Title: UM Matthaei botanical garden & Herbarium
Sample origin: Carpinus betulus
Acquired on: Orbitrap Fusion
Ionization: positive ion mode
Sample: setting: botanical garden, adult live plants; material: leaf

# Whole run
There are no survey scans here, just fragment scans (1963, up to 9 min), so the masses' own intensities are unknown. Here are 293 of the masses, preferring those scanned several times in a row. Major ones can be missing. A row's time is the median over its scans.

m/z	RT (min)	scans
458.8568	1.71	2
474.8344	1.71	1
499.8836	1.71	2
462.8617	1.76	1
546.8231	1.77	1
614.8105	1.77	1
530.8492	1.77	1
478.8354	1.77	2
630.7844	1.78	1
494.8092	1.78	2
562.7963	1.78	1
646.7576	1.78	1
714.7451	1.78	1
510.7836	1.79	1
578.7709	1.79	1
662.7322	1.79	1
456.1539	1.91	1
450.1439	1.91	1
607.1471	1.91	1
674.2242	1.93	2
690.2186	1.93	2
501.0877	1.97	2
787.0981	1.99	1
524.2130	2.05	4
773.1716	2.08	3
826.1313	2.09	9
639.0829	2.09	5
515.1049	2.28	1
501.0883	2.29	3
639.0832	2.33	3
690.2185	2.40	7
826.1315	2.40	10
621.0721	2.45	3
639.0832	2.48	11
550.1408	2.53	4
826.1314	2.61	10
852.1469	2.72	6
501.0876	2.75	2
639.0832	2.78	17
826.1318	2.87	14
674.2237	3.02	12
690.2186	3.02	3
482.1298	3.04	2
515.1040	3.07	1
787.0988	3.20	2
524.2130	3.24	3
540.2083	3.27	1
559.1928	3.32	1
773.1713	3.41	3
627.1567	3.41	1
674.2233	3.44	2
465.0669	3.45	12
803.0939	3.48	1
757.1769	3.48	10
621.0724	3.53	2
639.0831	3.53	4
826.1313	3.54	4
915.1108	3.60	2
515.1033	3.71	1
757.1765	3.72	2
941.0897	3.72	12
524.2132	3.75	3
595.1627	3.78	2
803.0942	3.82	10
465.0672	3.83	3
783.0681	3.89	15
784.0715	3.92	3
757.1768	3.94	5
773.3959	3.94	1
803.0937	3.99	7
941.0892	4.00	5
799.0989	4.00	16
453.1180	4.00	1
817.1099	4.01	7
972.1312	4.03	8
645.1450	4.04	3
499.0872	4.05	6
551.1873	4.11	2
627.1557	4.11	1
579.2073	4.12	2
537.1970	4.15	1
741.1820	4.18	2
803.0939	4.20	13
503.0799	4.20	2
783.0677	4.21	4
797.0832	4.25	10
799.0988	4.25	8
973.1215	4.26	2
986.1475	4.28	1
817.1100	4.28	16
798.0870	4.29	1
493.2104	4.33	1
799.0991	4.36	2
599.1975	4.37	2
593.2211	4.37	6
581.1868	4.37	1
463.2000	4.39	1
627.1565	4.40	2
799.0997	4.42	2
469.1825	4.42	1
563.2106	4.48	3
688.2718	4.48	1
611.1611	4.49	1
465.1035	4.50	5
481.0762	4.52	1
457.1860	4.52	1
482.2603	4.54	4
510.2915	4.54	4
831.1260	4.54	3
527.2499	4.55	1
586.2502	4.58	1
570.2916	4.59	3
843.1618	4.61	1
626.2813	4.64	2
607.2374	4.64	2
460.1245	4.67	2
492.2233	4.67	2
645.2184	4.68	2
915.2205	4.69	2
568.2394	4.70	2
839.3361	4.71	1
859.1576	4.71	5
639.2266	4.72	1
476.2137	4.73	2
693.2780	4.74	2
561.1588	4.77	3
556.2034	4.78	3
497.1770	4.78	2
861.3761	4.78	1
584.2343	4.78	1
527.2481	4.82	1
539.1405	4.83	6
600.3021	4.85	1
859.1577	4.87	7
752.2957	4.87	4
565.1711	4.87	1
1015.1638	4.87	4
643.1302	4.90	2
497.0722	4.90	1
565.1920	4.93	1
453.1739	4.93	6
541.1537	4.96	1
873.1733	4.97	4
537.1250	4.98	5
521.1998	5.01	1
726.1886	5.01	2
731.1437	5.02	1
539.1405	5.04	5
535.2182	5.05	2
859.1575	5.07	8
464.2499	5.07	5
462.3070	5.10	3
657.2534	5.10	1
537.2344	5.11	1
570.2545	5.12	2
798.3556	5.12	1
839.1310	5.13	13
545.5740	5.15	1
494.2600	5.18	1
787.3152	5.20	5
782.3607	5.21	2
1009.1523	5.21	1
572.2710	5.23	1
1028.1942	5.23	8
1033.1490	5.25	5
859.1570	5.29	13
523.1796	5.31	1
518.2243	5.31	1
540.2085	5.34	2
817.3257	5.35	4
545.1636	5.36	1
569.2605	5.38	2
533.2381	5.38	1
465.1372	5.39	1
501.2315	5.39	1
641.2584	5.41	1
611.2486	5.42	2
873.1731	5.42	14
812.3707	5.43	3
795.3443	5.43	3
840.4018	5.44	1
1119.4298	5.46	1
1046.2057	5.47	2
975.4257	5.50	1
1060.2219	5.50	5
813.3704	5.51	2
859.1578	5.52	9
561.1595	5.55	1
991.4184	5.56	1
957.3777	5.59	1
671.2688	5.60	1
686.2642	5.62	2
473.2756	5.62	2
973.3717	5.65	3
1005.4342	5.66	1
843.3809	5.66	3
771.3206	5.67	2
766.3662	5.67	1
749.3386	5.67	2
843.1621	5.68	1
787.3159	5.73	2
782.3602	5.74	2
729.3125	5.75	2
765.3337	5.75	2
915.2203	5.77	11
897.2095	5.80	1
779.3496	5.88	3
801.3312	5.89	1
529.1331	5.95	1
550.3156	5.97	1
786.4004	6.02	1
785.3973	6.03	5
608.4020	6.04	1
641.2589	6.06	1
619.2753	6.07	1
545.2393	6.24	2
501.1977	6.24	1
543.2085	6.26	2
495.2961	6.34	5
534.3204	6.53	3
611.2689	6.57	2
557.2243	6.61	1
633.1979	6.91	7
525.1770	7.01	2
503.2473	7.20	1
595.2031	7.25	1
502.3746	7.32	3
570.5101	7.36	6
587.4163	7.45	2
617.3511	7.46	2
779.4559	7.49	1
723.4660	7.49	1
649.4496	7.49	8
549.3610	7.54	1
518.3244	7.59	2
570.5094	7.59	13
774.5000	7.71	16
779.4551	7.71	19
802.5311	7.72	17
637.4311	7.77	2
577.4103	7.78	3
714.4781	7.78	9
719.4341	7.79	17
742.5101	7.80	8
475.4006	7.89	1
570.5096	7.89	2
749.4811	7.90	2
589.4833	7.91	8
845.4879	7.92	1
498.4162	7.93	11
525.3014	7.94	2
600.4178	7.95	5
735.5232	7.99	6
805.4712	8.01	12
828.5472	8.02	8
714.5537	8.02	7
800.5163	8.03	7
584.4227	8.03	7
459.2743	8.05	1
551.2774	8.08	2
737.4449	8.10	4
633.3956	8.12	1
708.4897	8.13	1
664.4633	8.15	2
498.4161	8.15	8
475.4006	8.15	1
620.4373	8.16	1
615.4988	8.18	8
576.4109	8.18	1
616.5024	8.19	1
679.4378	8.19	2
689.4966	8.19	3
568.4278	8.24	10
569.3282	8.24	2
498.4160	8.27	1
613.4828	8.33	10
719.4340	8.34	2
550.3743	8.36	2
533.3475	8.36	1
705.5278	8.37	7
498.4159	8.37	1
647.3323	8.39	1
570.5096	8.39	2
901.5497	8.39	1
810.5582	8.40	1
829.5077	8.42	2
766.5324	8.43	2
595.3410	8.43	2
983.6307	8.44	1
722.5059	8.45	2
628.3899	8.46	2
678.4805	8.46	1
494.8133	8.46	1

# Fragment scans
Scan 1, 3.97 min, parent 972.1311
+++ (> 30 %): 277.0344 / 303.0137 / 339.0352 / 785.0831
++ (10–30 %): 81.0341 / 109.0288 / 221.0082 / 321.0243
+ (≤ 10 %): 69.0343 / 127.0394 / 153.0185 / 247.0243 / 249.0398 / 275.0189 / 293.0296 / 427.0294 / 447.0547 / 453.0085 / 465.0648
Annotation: [M+NH4]+ of C41H30O27; a weak lead is O=C(O)CC1C(=O)Oc2c(O)c(O)cc3c2C1C(O)C(=O)OC1C2COC(=O)c4cc(O)c(O)c(O)c4-c4c(cc(O)c(O)c4O)C(=O)OC1C(OC3=O)C(OC(=O)c1cc(O)c(O)c(O)c1)O2 or something close to it. Likely class: Tannins.
Assigned peaks: 81.0341 = C5H5O+; 109.0288 = C6H5O2+; 153.0185 = C7H5O4+; 247.0243 = C12H7O6+; 249.0398 = C12H9O6+; 275.0189 = C13H7O7+; 277.0344 = C13H9O7+; 293.0296 = C13H9O8+; 321.0243 = C14H9O9+; 339.0352 = C14H11O10+; 427.0294 = C20H11O11+; 465.0648 = C20H17O13+; 785.0831 = C34H25O22+

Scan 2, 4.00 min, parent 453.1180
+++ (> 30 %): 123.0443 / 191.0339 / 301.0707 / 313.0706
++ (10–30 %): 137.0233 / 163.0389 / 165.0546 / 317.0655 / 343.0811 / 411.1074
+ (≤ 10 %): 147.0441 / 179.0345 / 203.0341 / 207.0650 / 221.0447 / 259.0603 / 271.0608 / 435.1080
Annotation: [M+H]+ of C24H20O9; a weak lead is Cinchonain-Ib, O=C1CC(c2ccc(O)c(O)c2)c2c(cc(O)c3c2OC(c2ccc(O)c(O)c2)C(O)C3)O1 or something close to it. Likely class: Flavonoids.
Ranked candidates for C24H20O9 [M+H]+: 0.39 Cinchonain-Ib, O=C1CC(c2ccc(O)c(O)c2)c2c(cc(O)c3c2OC(c2ccc(O)c(O)c2)C(O)C3)O1; 0.05 cinchonain Id, O=C1CC(c2ccc(O)c(O)c2)c2c(O)cc3c(c2O1)CC(O)C(c1ccc(O)c(O)c1)O3; 0.04 O=C1CC(c2ccc(O)c(O)c2)c2c(cc3c(c2O)CC(O)C(c2ccc(O)c(O)c2)O3)O1; 0.52 none of these
Assigned peaks: 123.0443 = C7H7O2+; 137.0233 = C7H5O3+; 147.0441 = C9H7O2+; 163.0389 = C9H7O3+; 165.0546 = C9H9O3+; 179.0345 = C9H7O4+; 191.0339 = C10H7O4+; 207.0650 = C11H11O4+; 259.0603 = C14H11O5+; 271.0608 = C15H11O5+; 301.0707 = C16H13O6+; 313.0706 = C17H13O6+; 317.0655 = C16H13O7+; 343.0811 = C18H15O7+; 411.1074 = C22H19O8+ loss of C2H2O; 435.1080 = C24H19O8+ loss of H2O

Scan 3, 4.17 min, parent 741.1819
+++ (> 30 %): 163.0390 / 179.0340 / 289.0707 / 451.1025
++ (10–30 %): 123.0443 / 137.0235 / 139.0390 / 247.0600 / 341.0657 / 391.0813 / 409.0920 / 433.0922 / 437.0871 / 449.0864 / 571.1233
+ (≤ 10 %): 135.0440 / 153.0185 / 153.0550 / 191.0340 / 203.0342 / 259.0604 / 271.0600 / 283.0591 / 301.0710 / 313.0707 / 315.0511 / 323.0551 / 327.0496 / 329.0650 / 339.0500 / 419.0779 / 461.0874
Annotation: Likely cinchonain IIa, O=C1CC(c2ccc(O)c(O)c2)c2c(cc(O)c3c2OC(c2ccc(O)c(O)c2)C(O)C3c2c(O)cc(O)c3c2OC(c2ccc(O)c(O)c2)C(O)C3)O1 (C39H32O15, [M+H]+). Likely class: Flavonoids.
Ranked candidates for C39H32O15 [M+H]+: 0.75 cinchonain IIa, O=C1CC(c2ccc(O)c(O)c2)c2c(cc(O)c3c2OC(c2ccc(O)c(O)c2)C(O)C3c2c(O)cc(O)c3c2OC(c2ccc(O)c(O)c2)C(O)C3)O1; 0.25 none of these
Assigned peaks: 123.0443 = C7H7O2+; 137.0235 = C7H5O3+; 139.0390 = C7H7O3+; 153.0185 = C7H5O4+; 163.0390 = C9H7O3+; 179.0340 = C9H7O4+; 247.0600 = C13H11O5+; 271.0600 = C15H11O5+; 283.0591 = C16H11O5+; 289.0707 = C15H13O6+; 301.0710 = C16H13O6+; 313.0707 = C17H13O6+; 315.0511 = C16H11O7+; 323.0551 = C18H11O6+; 327.0496 = C17H11O7+; 339.0500 = C18H11O7+; 341.0657 = C18H13O7+; 391.0813 = C22H15O7+; 409.0920 = C22H17O8+; 419.0779 = C23H15O8+; 433.0922 = C24H17O8+; 437.0871 = C23H17O9+; 449.0864 = C24H17O9+; 451.1025 = C24H19O9+; 461.0874 = C25H17O9+; 571.1233 = C31H23O11+

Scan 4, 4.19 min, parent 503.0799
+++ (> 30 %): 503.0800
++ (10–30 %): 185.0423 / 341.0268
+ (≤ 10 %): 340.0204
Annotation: [M+Na]+ of C21H20O13; a weak lead is Myricetin-3-O-galactoside, O=c1c(OC2OC(CO)C(O)C(O)C2O)c(-c2cc(O)c(O)c(O)c2)oc2cc(O)cc(O)c12 or something close to it. Likely class: Flavonoids.
Assigned peaks: 185.0423 = C6H10NaO5+; 340.0204 = C15H9NaO8+•; 341.0268 = C15H10NaO8+; 503.0800 = C21H20NaO13+ precursor

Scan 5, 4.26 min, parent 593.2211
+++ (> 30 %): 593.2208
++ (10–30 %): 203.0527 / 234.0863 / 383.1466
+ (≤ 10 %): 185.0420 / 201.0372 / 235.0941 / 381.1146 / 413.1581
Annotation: [M+Na]+ of C27H38O13; a weak lead is Rourinoside, COc1cc(C(OC2OC(CO)C(O)C(O)C2O)C(CO)Oc2c(OC)cc(CCCO)cc2OC)ccc1O or something close to it. Likely class: Lignan glycosides.
Ranked candidates for C27H38O13 [M+Na]+: 0.42 Rourinoside, COc1cc(C(OC2OC(CO)C(O)C(O)C2O)C(CO)Oc2c(OC)cc(CCCO)cc2OC)ccc1O; 0.58 none of these
Assigned peaks: 201.0372 = C6H10NaO6+; 203.0527 = C6H12NaO6+; 234.0863 = C11H15NaO4+•; 235.0941 = C11H16NaO4+; 381.1146 = C16H22NaO9+; 383.1466 = C20H24NaO6+; 413.1581 = C21H26NaO7+; 593.2208 = C27H38NaO13+ precursor

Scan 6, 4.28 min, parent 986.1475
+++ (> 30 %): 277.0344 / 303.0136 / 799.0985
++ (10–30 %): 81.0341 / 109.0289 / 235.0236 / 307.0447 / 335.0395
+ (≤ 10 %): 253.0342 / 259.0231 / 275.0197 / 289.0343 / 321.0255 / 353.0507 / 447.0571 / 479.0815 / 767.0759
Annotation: [M+NH4]+ of C42H32O27; a weak lead is COC(=O)CC1C(=O)OC2C3COC(=O)c4cc(O)c(O)c(O)c4-c4c(cc(O)c(O)c4O)C(=O)OC2C(OC(=O)c2cc(O)c(O)c4c2C1C(O)C(=O)O4)C(OC(=O)c1cc(O)c(O)c(O)c1)O3 or something close to it. Likely class: Tannins.
Ranked candidates for C42H32O27 [M+NH4]+: 0.32 COC(=O)CC1C(=O)OC2C3COC(=O)c4cc(O)c(O)c(O)c4-c4c(cc(O)c(O)c4O)C(=O)OC2C(OC(=O)c2cc(O)c(O)c4c2C1C(O)C(=O)O4)C(OC(=O)c1cc(O)c(O)c(O)c1)O3; 0.06 C=C1OC(C(=O)O)C(C(=CC(=O)O)C(=O)OC2C3COC(=O)c4cc(O)c(O)c(O)c4-c4c(cc(O)c(O)c4O)C(=O)OC2C(O)C(OC(=O)c2cc(O)c(O)c(O)c2)O3)c2c1cc(O)c(O)c2O; 0.04 O=COCC1C(=O)OC2C3COC(=O)c4cc(O)c(O)c(O)c4-c4c(cc(O)c(O)c4O)C(=O)COC2C(OC(=O)c2cc(O)c(O)c4c2C1C(O)C(=O)O4)C(OC(=O)c1cc(O)c(O)c(O)c1)O3; 0.58 none of these
Assigned peaks: 81.0341 = C5H5O+; 109.0289 = C6H5O2+; 235.0236 = C11H7O6+; 253.0342 = C11H9O7+; 275.0197 = C13H7O7+; 277.0344 = C13H9O7+; 307.0447 = C14H11O8+; 321.0255 = C14H9O9+; 335.0395 = C15H11O9+; 353.0507 = C15H13O10+; 447.0571 = C20H15O12+; 799.0985 = C35H27O22+

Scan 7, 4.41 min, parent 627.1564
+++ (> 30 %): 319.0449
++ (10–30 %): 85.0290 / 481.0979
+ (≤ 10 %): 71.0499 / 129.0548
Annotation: [M+H]+ of C27H30O17; a weak lead is CC1OC(Oc2c(-c3cc(O)c(O)c(O)c3)oc3cc(OC4OC(CO)C(O)C(O)C4O)cc(O)c3c2=O)C(O)C(O)C1O or something close to it. Likely class: Flavonoids.
Assigned peaks: 71.0499 = C4H7O+; 85.0290 = C4H5O2+; 129.0548 = C6H9O3+; 319.0449 = C15H11O8+; 481.0979 = C21H21O13+

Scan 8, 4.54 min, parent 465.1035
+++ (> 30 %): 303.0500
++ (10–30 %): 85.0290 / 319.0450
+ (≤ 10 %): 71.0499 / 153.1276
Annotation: Putatively Hyperoside (C21H20O12, [M+H]+): c1(=O)c(OC2OC(CO)C(O)C(O)C2O)c(-c2ccc(O)c(O)c2)oc2cc(O)cc(O)c12 The spectrum does not separate it from Isoquercitroside (O=c1c(OC2OC(C(O)CO)C(O)C2O)c(-c2ccc(O)c(O)c2)oc2cc(O)cc(O)c12). Compound class: Phenylpropanoids and polyketides / Flavonoids.
Assigned peaks: 85.0290 = C4H5O2+; 303.0500 = C15H11O7+

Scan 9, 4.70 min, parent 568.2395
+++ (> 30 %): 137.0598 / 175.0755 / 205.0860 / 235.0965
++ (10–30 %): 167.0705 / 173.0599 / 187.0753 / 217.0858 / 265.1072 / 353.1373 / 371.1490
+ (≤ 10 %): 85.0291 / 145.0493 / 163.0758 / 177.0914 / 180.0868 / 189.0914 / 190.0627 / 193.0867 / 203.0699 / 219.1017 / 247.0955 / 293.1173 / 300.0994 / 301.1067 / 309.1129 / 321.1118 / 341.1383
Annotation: [M+NH4]+ of C27H34O12; a weak lead is Isoeucommin A, COc1cc(C2OCC3C(c4cc(OC)c(O)c(OC)c4)OCC23)ccc1OC1OC(CO)C(O)C(O)C1O or something close to it. Likely class: Lignan glycosides.
Ranked candidates for C27H34O12 [M+NH4]+: 0.26 Isoeucommin A, COc1cc(C2OCC3C(c4cc(OC)c(O)c(OC)c4)OCC23)ccc1OC1OC(CO)C(O)C(O)C1O; 0.11 Eucommin A, COc1cc(C2OCC3C(c4cc(OC)c(OC5OC(CO)C(O)C(O)C5O)c(OC)c4)OCC23)ccc1O; 0.63 none of these
Assigned peaks: 85.0291 = C4H5O2+; 137.0598 = C8H9O2+; 145.0493 = C6H9O4+; 163.0758 = C10H11O2+; 167.0705 = C9H11O3+; 173.0599 = C11H9O2+; 175.0755 = C11H11O2+; 180.0868 = C6H14NO5+; 187.0753 = C12H11O2+; 189.0914 = C12H13O2+; 203.0699 = C12H11O3+; 205.0860 = C12H13O3+; 217.0858 = C13H13O3+; 235.0965 = C13H15O4+; 247.0955 = C14H15O4+; 265.1072 = C14H17O5+; 301.1067 = C17H17O5+; 309.1129 = C19H17O4+; 341.1383 = C20H21O5+; 371.1490 = C21H23O6+

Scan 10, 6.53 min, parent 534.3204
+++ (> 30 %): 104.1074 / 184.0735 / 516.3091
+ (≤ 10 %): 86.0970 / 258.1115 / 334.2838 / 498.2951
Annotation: Probably PC 18:2, C26H48NO8P, as [M+H]+.
Assigned peaks: 86.0970 = C5H12N+; 104.1074 = C5H14NO+; 184.0735 = C5H15NO4P+; 516.3091 = C26H47NO7P+ loss of H2O

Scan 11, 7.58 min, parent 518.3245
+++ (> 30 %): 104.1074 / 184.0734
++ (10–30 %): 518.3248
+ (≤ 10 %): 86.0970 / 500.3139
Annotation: lysophosphatidylcholine; LPC 18:3; C26H48NO7P; [M+H]+.
Assigned peaks: 86.0970 = C5H12N+; 104.1074 = C5H14NO+; 184.0734 = C5H15NO4P+; 500.3139 = C26H47NO6P+ loss of H2O; 518.3248 = C26H49NO7P+ precursor

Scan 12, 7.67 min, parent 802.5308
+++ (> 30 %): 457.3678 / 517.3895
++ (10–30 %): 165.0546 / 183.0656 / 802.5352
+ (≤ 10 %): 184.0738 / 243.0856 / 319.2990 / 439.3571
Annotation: Probably PC 36:5, C44H78NO8P, as [M+Na]+. This scan alone may not settle the call.
Assigned peaks: 165.0546 = C9H9O3+; 183.0656 = C9H11O4+; 802.5352 = C44H78NNaO8P+ precursor

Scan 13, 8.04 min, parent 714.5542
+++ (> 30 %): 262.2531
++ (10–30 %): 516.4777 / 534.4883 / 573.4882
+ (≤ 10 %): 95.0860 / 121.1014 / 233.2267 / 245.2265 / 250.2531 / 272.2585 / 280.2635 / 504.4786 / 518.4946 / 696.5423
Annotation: Tentatively the lipid HexCer 34:2;O3 (C40H75NO9, [M+H]+).
Assigned peaks: 233.2267 = C17H29+; 250.2531 = C17H32N+; 262.2531 = C18H32N+; 272.2585 = C16H34NO2+; 280.2635 = C18H34NO+; 504.4786 = C33H62NO2+; 516.4777 = C34H62NO2+; 518.4946 = C34H64NO2+; 534.4883 = C34H64NO3+; 573.4882 = C37H65O4+

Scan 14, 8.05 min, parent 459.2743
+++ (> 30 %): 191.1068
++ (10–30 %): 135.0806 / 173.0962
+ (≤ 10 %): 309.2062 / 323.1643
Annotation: Likely CCCCOCCOCC(O)COc1ccc(C(C)(C)c2ccc(OCC3CO3)cc2)cc1 (C27H38O6, [M+H]+). Likely class: Benzene and substituted derivatives.
Ranked candidates for C27H38O6 [M+H]+: 0.70 CCCCOCCOCC(O)COc1ccc(C(C)(C)c2ccc(OCC3CO3)cc2)cc1; 0.30 none of these
Assigned peaks: 135.0806 = C9H11O+; 173.0962 = C12H13O+; 191.1068 = C12H15O2+; 309.2062 = C18H29O4+

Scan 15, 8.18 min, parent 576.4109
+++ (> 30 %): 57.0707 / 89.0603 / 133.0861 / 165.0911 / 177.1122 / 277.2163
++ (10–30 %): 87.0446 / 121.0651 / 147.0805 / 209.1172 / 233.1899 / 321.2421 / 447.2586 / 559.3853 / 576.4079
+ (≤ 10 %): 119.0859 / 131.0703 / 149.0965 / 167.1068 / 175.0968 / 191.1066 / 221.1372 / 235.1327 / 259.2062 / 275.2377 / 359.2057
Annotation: Tentatively Anapoe-X-114, CC(C)(C)CC(C)(C)c1ccc(OCCOCCOCCOCCOCCOCCOCCOCCO)cc1 (C30H54O9, [M+NH4]+).
Ranked candidates for C30H54O9 [M+NH4]+: 0.54 Anapoe-X-114, CC(C)(C)CC(C)(C)c1ccc(OCCOCCOCCOCCOCCOCCOCCOCCO)cc1; 0.11 CCCCCCCCc1ccc(OCCOCCOCCOCCOCCOCCOCCOCCO)cc1; 0.35 none of these
Assigned peaks: 57.0707 = C4H9+; 87.0446 = C4H7O2+; 89.0603 = C4H9O2+; 119.0859 = C9H11+; 121.0651 = C8H9O+; 131.0703 = C6H11O3+; 133.0861 = C6H13O3+; 147.0805 = C10H11O+; 165.0911 = C10H13O2+; 167.1068 = C10H15O2+; 177.1122 = C8H17O4+; 191.1066 = C12H15O2+; 209.1172 = C12H17O3+; 233.1899 = C16H25O+; 259.2062 = C18H27O+; 277.2163 = C18H29O2+; 359.2057 = C18H31O7+; 447.2586 = C22H39O9+; 559.3853 = C30H55O9+ loss of NH3; 576.4079 = C30H58NO9+ precursor

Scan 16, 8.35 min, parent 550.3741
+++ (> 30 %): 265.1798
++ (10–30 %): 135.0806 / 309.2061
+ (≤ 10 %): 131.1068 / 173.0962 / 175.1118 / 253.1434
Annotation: Tentatively CCCCOCCOCC(O)COc1ccc(C(C)(C)c2ccc(OCC(O)COCCCC)cc2)cc1 (C31H48O7, [M+NH4]+).
Ranked candidates for C31H48O7 [M+NH4]+: 0.65 CCCCOCCOCC(O)COc1ccc(C(C)(C)c2ccc(OCC(O)COCCCC)cc2)cc1; 0.03 CC(C)COCCOCC(O)COc1ccc(C(C)(C)c2ccc(OCC(O)COCC(C)C)cc2)cc1 (in silico); 0.32 none of these
Assigned peaks: 131.1068 = C7H15O2+; 135.0806 = C9H11O+; 173.0962 = C12H13O+; 253.1434 = C14H21O4+; 265.1798 = C16H25O3+; 309.2061 = C18H29O4+

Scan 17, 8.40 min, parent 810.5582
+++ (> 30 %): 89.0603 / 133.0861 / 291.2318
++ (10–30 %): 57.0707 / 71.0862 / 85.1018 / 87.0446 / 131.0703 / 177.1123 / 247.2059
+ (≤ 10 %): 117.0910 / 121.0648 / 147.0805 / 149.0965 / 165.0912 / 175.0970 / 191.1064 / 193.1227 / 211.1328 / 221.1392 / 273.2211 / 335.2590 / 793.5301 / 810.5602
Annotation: [M+NH4]+ of C41H76O14; a weak lead is CCCCCCCCCc1ccc(OCCOCCOCCOCCOCCOCCOCCOCCOCCOCCOCCOCCOCCO)cc1 or something close to it.
Ranked candidates for C41H76O14 [M+NH4]+: 0.23 CCCCCCCCCc1ccc(OCCOCCOCCOCCOCCOCCOCCOCCOCCOCCOCCOCCOCCO)cc1; 0.05 CCCCCCC(C)(C)c1ccc(OCCOCCOCCOCCOCCOCCOCCOCCOCCOCCOCCOCCOCCO)cc1; 0.05 CCC(C)CCC(CC)c1ccc(OCCOCCOCCOCCOCCOCCOCCOCCOCCOCCOCCOCCOCCO)cc1; 0.03 CCCCCC(C)(CC)c1ccc(OCCOCCOCCOCCOCCOCCOCCOCCOCCOCCOCCOCCOCCO)cc1; 0.64 none of these
Assigned peaks: 57.0707 = C4H9+; 71.0862 = C5H11+; 85.1018 = C6H13+; 87.0446 = C4H7O2+; 89.0603 = C4H9O2+; 121.0648 = C8H9O+; 131.0703 = C6H11O3+; 133.0861 = C6H13O3+; 147.0805 = C10H11O+; 165.0912 = C10H13O2+; 175.0970 = C8H15O4+; 177.1123 = C8H17O4+; 193.1227 = C12H17O2+; 221.1392 = C10H21O5+; 247.2059 = C17H27O+; 273.2211 = C19H29O+; 291.2318 = C19H31O2+; 335.2590 = C21H35O3+; 810.5602 = C41H80NO14+ precursor

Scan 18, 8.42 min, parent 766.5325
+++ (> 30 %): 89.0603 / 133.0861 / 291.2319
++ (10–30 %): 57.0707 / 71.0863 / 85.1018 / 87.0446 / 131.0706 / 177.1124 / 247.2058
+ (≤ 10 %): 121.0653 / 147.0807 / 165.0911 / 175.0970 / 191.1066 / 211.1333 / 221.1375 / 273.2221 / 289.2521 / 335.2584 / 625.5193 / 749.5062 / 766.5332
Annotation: [M+NH4]+ of C39H72O13; a weak lead is CCCCCCCCCc1ccc(OCCOCCOCCOCCOCCOCCOCCOCCOCCOCCOCCOCCO)cc1 or something close to it.
Ranked candidates for C39H72O13 [M+NH4]+: 0.33 CCCCCCCCCc1ccc(OCCOCCOCCOCCOCCOCCOCCOCCOCCOCCOCCOCCO)cc1; 0.04 CCCCCCC(C)(C)c1ccc(OCCOCCOCCOCCOCCOCCOCCOCCOCCOCCOCCOCCO)cc1; 0.63 none of these
Assigned peaks: 57.0707 = C4H9+; 71.0863 = C5H11+; 85.1018 = C6H13+; 87.0446 = C4H7O2+; 89.0603 = C4H9O2+; 121.0653 = C8H9O+; 131.0706 = C6H11O3+; 133.0861 = C6H13O3+; 147.0807 = C10H11O+; 165.0911 = C10H13O2+; 175.0970 = C8H15O4+; 177.1124 = C8H17O4+; 221.1375 = C10H21O5+; 247.2058 = C17H27O+; 273.2221 = C19H29O+; 291.2319 = C19H31O2+; 335.2584 = C21H35O3+; 766.5332 = C39H76NO13+ precursor

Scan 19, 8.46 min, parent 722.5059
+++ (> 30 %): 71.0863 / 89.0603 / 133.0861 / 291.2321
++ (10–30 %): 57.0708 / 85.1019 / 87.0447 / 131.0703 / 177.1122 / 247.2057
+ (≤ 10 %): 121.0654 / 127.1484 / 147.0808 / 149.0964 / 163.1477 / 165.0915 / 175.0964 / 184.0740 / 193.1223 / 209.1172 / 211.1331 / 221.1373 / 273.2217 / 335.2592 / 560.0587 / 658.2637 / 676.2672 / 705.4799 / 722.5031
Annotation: [M+NH4]+ of C37H68O12; a weak lead is CCCCCCCCCc1ccc(OCCOCCOCCOCCOCCOCCOCCOCCOCCOCCOCCO)cc1 or something close to it. Likely class: Phenol ethers.
Ranked candidates for C37H68O12 [M+NH4]+: 0.37 CCCCCCCCCc1ccc(OCCOCCOCCOCCOCCOCCOCCOCCOCCOCCOCCO)cc1; 0.11 CCCCCCC(C)(C)c1ccc(OCCOCCOCCOCCOCCOCCOCCOCCOCCOCCOCCO)cc1; 0.06 CCC(C)CCC(CC)c1ccc(OCCOCCOCCOCCOCCOCCOCCOCCOCCOCCOCCO)cc1; 0.46 none of these
Assigned peaks: 57.0708 = C4H9+; 71.0863 = C5H11+; 85.1019 = C6H13+; 87.0447 = C4H7O2+; 89.0603 = C4H9O2+; 121.0654 = C8H9O+; 131.0703 = C6H11O3+; 133.0861 = C6H13O3+; 147.0808 = C10H11O+; 149.0964 = C10H13O+; 165.0915 = C10H13O2+; 175.0964 = C8H15O4+; 177.1122 = C8H17O4+; 209.1172 = C12H17O3+; 247.2057 = C17H27O+; 273.2217 = C19H29O+; 291.2321 = C19H31O2+; 335.2592 = C21H35O3+; 705.4799 = C37H69O12+ loss of NH3; 722.5031 = C37H72NO12+ precursor

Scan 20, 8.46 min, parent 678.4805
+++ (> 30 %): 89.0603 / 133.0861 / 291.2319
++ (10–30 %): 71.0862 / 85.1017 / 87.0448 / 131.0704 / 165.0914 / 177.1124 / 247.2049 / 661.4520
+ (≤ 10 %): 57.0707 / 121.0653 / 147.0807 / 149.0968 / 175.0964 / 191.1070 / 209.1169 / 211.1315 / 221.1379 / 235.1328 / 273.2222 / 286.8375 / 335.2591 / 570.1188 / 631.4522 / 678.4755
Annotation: [M+NH4]+ of C35H64O11; a weak lead is CCCCCCCCCc1ccc(OCCOCCOCCOCCOCCOCCOCCOCCOCCOCCO)cc1 or something close to it.
Ranked candidates for C35H64O11 [M+NH4]+: 0.18 CCCCCCCCCc1ccc(OCCOCCOCCOCCOCCOCCOCCOCCOCCOCCO)cc1; 0.14 CCCCCCC(C)(C)c1ccc(OCCOCCOCCOCCOCCOCCOCCOCCOCCOCCO)cc1; 0.06 CC(C)CC(C)CC(C)c1ccc(OCCOCCOCCOCCOCCOCCOCCOCCOCCOCCO)cc1; 0.62 none of these
Assigned peaks: 57.0707 = C4H9+; 71.0862 = C5H11+; 85.1017 = C6H13+; 87.0448 = C4H7O2+; 89.0603 = C4H9O2+; 121.0653 = C8H9O+; 131.0704 = C6H11O3+; 133.0861 = C6H13O3+; 147.0807 = C10H11O+; 149.0968 = C10H13O+; 165.0914 = C10H13O2+; 175.0964 = C8H15O4+; 177.1124 = C8H17O4+; 191.1070 = C12H15O2+; 209.1169 = C12H17O3+; 221.1379 = C10H21O5+; 235.1328 = C14H19O3+; 247.2049 = C17H27O+; 273.2222 = C19H29O+; 291.2319 = C19H31O2+; 335.2591 = C21H35O3+; 661.4520 = C35H65O11+ loss of NH3; 678.4755 = C35H68NO11+ precursor

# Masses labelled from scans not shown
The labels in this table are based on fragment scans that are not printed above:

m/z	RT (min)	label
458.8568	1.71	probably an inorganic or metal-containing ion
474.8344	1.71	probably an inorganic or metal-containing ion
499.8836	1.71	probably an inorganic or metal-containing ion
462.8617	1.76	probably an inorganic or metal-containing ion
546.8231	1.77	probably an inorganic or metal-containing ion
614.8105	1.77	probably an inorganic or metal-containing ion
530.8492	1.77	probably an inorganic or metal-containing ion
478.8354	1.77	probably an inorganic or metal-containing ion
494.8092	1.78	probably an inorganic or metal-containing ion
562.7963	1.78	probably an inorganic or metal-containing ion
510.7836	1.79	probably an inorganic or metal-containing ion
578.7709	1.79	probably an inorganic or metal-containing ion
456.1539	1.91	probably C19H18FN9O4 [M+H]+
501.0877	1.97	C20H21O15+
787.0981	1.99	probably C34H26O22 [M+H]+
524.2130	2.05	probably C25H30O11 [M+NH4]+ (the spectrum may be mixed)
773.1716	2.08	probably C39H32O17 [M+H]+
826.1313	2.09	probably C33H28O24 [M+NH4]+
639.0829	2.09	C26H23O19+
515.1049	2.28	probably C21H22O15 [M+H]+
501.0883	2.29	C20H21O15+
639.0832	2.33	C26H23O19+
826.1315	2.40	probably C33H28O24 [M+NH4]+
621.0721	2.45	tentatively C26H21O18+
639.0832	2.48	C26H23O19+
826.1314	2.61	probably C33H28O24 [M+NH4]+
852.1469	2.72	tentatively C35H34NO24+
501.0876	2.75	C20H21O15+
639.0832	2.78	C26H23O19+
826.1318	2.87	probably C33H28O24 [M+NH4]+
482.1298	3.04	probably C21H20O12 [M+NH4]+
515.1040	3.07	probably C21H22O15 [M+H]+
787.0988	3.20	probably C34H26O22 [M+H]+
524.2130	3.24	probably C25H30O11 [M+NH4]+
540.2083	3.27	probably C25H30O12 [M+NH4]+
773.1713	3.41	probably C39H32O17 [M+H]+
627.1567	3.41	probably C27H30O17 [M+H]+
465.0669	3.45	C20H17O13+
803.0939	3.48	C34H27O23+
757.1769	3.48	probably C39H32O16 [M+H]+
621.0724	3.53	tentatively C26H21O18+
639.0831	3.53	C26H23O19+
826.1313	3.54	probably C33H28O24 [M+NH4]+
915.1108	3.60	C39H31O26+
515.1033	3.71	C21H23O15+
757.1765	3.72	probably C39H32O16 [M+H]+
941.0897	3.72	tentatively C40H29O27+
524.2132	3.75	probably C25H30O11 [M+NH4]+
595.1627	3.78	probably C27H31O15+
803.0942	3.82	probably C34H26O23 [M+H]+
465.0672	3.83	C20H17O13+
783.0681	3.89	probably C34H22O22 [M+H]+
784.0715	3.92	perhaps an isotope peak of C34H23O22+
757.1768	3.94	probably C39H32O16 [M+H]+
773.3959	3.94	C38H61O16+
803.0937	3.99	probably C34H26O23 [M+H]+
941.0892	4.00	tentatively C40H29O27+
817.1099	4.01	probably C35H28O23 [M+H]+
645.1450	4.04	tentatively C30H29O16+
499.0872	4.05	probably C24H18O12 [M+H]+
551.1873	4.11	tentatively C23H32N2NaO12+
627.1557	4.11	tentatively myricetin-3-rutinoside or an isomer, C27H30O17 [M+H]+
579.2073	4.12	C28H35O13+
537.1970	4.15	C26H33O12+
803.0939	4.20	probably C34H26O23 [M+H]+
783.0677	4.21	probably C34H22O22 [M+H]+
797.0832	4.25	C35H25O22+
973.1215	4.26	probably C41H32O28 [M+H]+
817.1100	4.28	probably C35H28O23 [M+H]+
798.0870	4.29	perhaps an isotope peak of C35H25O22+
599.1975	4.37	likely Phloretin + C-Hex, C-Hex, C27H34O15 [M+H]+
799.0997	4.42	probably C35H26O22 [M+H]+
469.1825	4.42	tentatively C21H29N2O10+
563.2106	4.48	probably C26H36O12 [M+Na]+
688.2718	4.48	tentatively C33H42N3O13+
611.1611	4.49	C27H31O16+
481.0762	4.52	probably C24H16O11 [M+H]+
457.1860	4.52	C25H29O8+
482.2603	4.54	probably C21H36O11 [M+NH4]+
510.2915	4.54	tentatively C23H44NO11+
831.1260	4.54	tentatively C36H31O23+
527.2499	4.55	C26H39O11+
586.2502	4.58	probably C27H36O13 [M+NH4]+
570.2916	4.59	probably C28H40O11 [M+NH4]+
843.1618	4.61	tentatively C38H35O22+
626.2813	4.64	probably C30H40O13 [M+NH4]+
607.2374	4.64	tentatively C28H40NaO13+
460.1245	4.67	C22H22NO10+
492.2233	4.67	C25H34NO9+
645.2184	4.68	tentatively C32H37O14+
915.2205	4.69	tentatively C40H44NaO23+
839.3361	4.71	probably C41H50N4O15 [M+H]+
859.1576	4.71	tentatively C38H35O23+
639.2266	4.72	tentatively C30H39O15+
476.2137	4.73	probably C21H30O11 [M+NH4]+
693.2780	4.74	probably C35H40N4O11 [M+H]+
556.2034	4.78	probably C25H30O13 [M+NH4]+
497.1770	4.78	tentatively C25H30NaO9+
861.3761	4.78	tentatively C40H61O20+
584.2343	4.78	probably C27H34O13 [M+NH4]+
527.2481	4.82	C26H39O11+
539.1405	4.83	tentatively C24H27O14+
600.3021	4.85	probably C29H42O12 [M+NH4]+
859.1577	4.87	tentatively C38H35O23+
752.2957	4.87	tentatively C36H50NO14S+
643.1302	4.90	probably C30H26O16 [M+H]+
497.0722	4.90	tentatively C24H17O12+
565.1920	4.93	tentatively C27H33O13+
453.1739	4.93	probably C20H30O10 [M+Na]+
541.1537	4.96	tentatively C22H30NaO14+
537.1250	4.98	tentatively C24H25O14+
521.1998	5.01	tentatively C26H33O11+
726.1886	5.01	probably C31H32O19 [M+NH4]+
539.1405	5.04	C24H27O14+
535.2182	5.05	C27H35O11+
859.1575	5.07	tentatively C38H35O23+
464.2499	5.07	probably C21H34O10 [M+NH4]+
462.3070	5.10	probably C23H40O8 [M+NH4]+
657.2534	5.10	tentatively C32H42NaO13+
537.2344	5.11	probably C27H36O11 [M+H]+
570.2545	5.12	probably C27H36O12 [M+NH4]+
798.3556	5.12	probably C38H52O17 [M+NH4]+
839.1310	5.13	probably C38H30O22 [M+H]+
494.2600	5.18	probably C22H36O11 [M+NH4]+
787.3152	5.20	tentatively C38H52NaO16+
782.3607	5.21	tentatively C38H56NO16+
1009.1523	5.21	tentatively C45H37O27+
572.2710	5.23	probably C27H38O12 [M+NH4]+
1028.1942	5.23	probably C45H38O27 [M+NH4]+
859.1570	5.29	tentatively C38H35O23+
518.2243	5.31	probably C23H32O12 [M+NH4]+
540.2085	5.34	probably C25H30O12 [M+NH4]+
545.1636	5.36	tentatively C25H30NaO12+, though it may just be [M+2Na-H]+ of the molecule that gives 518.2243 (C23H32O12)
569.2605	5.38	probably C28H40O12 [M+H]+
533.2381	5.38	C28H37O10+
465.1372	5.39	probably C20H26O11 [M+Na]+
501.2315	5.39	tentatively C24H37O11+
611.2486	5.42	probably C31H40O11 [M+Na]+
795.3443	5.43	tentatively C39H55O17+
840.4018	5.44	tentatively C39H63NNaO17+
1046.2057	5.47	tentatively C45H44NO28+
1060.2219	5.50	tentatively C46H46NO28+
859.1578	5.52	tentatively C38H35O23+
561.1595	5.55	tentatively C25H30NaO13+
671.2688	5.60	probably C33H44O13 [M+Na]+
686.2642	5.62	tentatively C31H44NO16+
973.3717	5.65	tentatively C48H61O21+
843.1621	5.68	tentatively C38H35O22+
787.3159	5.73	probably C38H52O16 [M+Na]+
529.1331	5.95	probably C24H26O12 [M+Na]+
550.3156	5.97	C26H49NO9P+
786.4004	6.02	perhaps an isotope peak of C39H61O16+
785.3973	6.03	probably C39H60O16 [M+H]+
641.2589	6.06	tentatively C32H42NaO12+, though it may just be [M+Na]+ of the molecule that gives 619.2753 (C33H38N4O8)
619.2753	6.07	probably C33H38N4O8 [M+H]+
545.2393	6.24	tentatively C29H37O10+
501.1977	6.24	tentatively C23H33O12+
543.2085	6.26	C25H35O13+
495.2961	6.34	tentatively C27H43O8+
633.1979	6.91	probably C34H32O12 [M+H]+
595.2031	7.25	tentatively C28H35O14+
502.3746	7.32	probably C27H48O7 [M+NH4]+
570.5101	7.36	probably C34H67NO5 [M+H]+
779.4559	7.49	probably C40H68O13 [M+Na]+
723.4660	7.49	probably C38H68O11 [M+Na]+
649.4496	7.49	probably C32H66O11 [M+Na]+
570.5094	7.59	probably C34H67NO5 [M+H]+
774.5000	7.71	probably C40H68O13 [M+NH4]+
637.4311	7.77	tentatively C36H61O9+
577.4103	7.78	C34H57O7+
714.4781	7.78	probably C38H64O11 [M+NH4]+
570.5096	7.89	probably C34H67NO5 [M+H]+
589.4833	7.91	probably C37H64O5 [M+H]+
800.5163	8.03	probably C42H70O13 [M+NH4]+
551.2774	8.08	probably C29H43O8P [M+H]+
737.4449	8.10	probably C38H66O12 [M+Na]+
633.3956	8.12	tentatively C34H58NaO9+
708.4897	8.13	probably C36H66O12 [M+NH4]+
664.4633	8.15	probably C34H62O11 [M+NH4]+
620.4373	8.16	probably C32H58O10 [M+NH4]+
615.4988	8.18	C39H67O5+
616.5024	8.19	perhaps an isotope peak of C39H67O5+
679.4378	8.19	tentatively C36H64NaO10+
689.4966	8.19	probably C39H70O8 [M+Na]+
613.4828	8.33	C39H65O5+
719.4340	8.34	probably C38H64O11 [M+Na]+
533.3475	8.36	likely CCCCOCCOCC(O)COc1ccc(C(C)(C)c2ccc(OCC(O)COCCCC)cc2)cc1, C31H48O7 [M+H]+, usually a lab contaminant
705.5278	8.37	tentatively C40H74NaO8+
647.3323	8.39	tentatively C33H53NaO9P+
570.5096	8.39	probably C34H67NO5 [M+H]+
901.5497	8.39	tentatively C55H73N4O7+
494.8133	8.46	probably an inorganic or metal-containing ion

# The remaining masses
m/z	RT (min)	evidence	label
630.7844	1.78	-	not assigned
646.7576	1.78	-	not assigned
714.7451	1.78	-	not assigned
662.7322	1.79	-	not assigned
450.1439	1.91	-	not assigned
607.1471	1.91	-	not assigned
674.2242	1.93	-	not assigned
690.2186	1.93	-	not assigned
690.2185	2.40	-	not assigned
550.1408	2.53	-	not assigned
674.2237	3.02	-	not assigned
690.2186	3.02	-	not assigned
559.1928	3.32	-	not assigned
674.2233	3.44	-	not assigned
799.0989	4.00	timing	probably [M+H-H2O]+ of the molecule that gives 817.1099 (C35H28O23)
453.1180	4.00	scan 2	tentatively Cinchonain-Ib or an isomer, C24H20O9 [M+H]+
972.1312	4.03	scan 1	tentatively O=C(O)CC1C(=O)Oc2c(O)c(O)cc3c2C1C(O)C(=O)OC1C2COC(=O)c4cc(O)c(O)c(O)c4-c4c(cc(O)c(O)c4O)C(=O)OC1C(OC3=O)C(OC(=O)c1cc(O)c(O)c(O)c1)O2 or an isomer, C41H30O27 [M+NH4]+
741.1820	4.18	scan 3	likely cinchonain IIa, C39H32O15 [M+H]+
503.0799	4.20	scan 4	tentatively Myricetin-3-O-galactoside or an isomer, C21H20O13 [M+Na]+
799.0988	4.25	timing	probably [M+H-H2O]+ of the molecule that gives 817.1100 (C35H28O23)
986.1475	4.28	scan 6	tentatively COC(=O)CC1C(=O)OC2C3COC(=O)c4cc(O)c(O)c(O)c4-c4c(cc(O)c(O)c4O)C(=O)OC2C(OC(=O)c2cc(O)c(O)c4c2C1C(O)C(=O)O4)C(OC(=O)c1cc(O)c(O)c(O)c1)O3 or an isomer, C42H32O27 [M+NH4]+
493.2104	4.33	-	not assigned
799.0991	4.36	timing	probably [M+H-H2O]+ of the molecule that gives 817.1100 (C35H28O23)
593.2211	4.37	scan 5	tentatively Rourinoside or an isomer, C27H38O13 [M+Na]+
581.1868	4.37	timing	probably [M+H-H2O]+ of the molecule that gives 599.1975 (likely Phloretin + C-Hex, C-Hex)
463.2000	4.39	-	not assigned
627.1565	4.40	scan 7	tentatively CC1OC(Oc2c(-c3cc(O)c(O)c(O)c3)oc3cc(OC4OC(CO)C(O)C(O)C4O)cc(O)c3c2=O)C(O)C(O)C1O or an isomer, C27H30O17 [M+H]+
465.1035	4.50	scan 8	putatively Hyperoside or an isomer, C21H20O12 [M+H]+
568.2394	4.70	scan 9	tentatively Isoeucommin A or an isomer, C27H34O12 [M+NH4]+
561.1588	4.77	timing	probably [M+Na]+ of the molecule that gives 556.2034 (C25H30O13)
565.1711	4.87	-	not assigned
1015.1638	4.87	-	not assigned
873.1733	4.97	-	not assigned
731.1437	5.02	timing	probably [M+Na]+ of the molecule that gives 726.1886 (C31H32O19)
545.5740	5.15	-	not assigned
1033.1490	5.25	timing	probably [M+Na]+ of the molecule that gives 1028.1942 (C45H38O27)
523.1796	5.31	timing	probably [M+Na]+ of the molecule that gives 518.2243 (C23H32O12)
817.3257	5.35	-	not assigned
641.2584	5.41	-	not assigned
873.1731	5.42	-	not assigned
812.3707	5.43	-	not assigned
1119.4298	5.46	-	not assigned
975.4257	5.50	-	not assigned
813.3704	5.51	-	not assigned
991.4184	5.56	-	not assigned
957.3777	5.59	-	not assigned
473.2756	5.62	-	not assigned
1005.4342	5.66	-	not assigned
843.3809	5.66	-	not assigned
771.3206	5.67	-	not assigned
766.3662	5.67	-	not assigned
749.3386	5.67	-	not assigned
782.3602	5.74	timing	probably [M+NH4]+ of the molecule that gives 787.3159 (C38H52O16)
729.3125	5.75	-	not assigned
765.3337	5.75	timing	probably [M+H]+ of the molecule that gives 787.3159 (C38H52O16)
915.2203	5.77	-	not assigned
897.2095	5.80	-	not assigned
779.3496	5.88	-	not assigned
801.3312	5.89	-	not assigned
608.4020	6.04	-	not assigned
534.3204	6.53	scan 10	likely PC 18:2, C26H48NO8P [M+H]+
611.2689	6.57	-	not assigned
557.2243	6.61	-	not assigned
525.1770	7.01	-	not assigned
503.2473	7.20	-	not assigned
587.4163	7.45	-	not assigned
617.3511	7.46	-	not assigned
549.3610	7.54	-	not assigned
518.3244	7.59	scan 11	LPC 18:3, C26H48NO7P [M+H]+
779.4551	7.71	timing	probably [M+Na]+ of the molecule that gives 774.5000 (C40H68O13)
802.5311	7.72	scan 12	likely PC 36:5, C44H78NO8P [M+Na]+
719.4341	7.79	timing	probably [M+Na]+ of the molecule that gives 714.4781 (C38H64O11)
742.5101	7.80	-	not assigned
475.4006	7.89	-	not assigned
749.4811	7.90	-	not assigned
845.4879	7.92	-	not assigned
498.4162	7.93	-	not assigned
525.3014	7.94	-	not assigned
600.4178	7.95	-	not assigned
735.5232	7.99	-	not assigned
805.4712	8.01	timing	probably [M+Na]+ of the molecule that gives 800.5163 (C42H70O13)
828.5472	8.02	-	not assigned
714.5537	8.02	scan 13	tentatively HexCer 34:2;O3, C40H75NO9 [M+H]+
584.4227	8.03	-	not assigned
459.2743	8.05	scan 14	likely CCCCOCCOCC(O)COc1ccc(C(C)(C)c2ccc(OCC3CO3)cc2)cc1, C27H38O6 [M+H]+, usually a lab contaminant
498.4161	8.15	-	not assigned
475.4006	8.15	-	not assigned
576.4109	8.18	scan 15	tentatively Anapoe-X-114, C30H54O9 [M+NH4]+, usually a lab contaminant
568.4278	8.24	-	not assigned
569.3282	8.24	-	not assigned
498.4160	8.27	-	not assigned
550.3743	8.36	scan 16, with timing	probably [M+NH4]+ of the molecule that gives 533.3475 (C31H48O7), usually a lab contaminant
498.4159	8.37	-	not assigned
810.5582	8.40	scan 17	tentatively CCCCCCCCCc1ccc(OCCOCCOCCOCCOCCOCCOCCOCCOCCOCCOCCOCCOCCO)cc1 or an isomer, C41H76O14 [M+NH4]+, usually a lab contaminant
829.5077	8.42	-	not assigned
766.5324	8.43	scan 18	tentatively CCCCCCCCCc1ccc(OCCOCCOCCOCCOCCOCCOCCOCCOCCOCCOCCOCCO)cc1 or an isomer, C39H72O13 [M+NH4]+, usually a lab contaminant
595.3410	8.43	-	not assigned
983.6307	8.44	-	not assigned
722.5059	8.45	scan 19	tentatively CCCCCCCCCc1ccc(OCCOCCOCCOCCOCCOCCOCCOCCOCCOCCOCCO)cc1 or an isomer, C37H68O12 [M+NH4]+, usually a lab contaminant
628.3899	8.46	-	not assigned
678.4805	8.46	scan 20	tentatively CCCCCCCCCc1ccc(OCCOCCOCCOCCOCCOCCOCCOCCOCCOCCO)cc1 or an isomer, C35H64O11 [M+NH4]+, usually a lab contaminant

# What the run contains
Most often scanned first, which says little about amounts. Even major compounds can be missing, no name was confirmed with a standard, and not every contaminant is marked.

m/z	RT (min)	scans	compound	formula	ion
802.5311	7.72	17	likely PC 36:5	C44H78NO8P	[M+Na]+
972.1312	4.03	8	tentatively O=C(O)CC1C(=O)Oc2c(O)c(O)cc3c2C1C(O)C(=O)OC1C2COC(=O)c4cc(O)c(O)c(O)c4-c4c(cc(O)c(O)c4O)C(=O)OC1C(OC3=O)C(OC(=O)c1cc(O)c(O)c(O)c1)O2 or an isomer	C41H30O27	[M+NH4]+
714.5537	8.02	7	tentatively HexCer 34:2;O3	C40H75NO9	[M+H]+
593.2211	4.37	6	tentatively Rourinoside or an isomer	C27H38O13	[M+Na]+
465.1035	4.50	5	putatively Hyperoside or an isomer	C21H20O12	[M+H]+
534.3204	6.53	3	likely PC 18:2	C26H48NO8P	[M+H]+
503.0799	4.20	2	tentatively Myricetin-3-O-galactoside or an isomer	C21H20O13	[M+Na]+
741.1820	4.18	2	likely cinchonain IIa	C39H32O15	[M+H]+
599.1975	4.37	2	likely Phloretin + C-Hex, C-Hex	C27H34O15	[M+H]+
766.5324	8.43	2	tentatively CCCCCCCCCc1ccc(OCCOCCOCCOCCOCCOCCOCCOCCOCCOCCOCCOCCO)cc1 or an isomer, usually a lab contaminant	C39H72O13	[M+NH4]+
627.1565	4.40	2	tentatively CC1OC(Oc2c(-c3cc(O)c(O)c(O)c3)oc3cc(OC4OC(CO)C(O)C(O)C4O)cc(O)c3c2=O)C(O)C(O)C1O or an isomer	C27H30O17	[M+H]+
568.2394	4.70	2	tentatively Isoeucommin A or an isomer	C27H34O12	[M+NH4]+
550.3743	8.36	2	likely CCCCOCCOCC(O)COc1ccc(C(C)(C)c2ccc(OCC(O)COCCCC)cc2)cc1, usually a lab contaminant	C31H48O7	probably [M+NH4]+
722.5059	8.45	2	tentatively CCCCCCCCCc1ccc(OCCOCCOCCOCCOCCOCCOCCOCCOCCOCCOCCO)cc1 or an isomer, usually a lab contaminant	C37H68O12	[M+NH4]+
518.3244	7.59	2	LPC 18:3	C26H48NO7P	[M+H]+
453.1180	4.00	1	tentatively Cinchonain-Ib or an isomer	C24H20O9	[M+H]+
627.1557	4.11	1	tentatively myricetin-3-rutinoside or an isomer	C27H30O17	[M+H]+
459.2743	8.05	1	likely CCCCOCCOCC(O)COc1ccc(C(C)(C)c2ccc(OCC3CO3)cc2)cc1, usually a lab contaminant	C27H38O6	[M+H]+
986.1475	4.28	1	tentatively COC(=O)CC1C(=O)OC2C3COC(=O)c4cc(O)c(O)c(O)c4-c4c(cc(O)c(O)c4O)C(=O)OC2C(OC(=O)c2cc(O)c(O)c4c2C1C(O)C(=O)O4)C(OC(=O)c1cc(O)c(O)c(O)c1)O3 or an isomer	C42H32O27	[M+NH4]+
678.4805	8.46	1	tentatively CCCCCCCCCc1ccc(OCCOCCOCCOCCOCCOCCOCCOCCOCCOCCO)cc1 or an isomer, usually a lab contaminant	C35H64O11	[M+NH4]+
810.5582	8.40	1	tentatively CCCCCCCCCc1ccc(OCCOCCOCCOCCOCCOCCOCCOCCOCCOCCOCCOCCOCCO)cc1 or an isomer, usually a lab contaminant	C41H76O14	[M+NH4]+
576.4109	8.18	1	tentatively Anapoe-X-114, usually a lab contaminant	C30H54O9	[M+NH4]+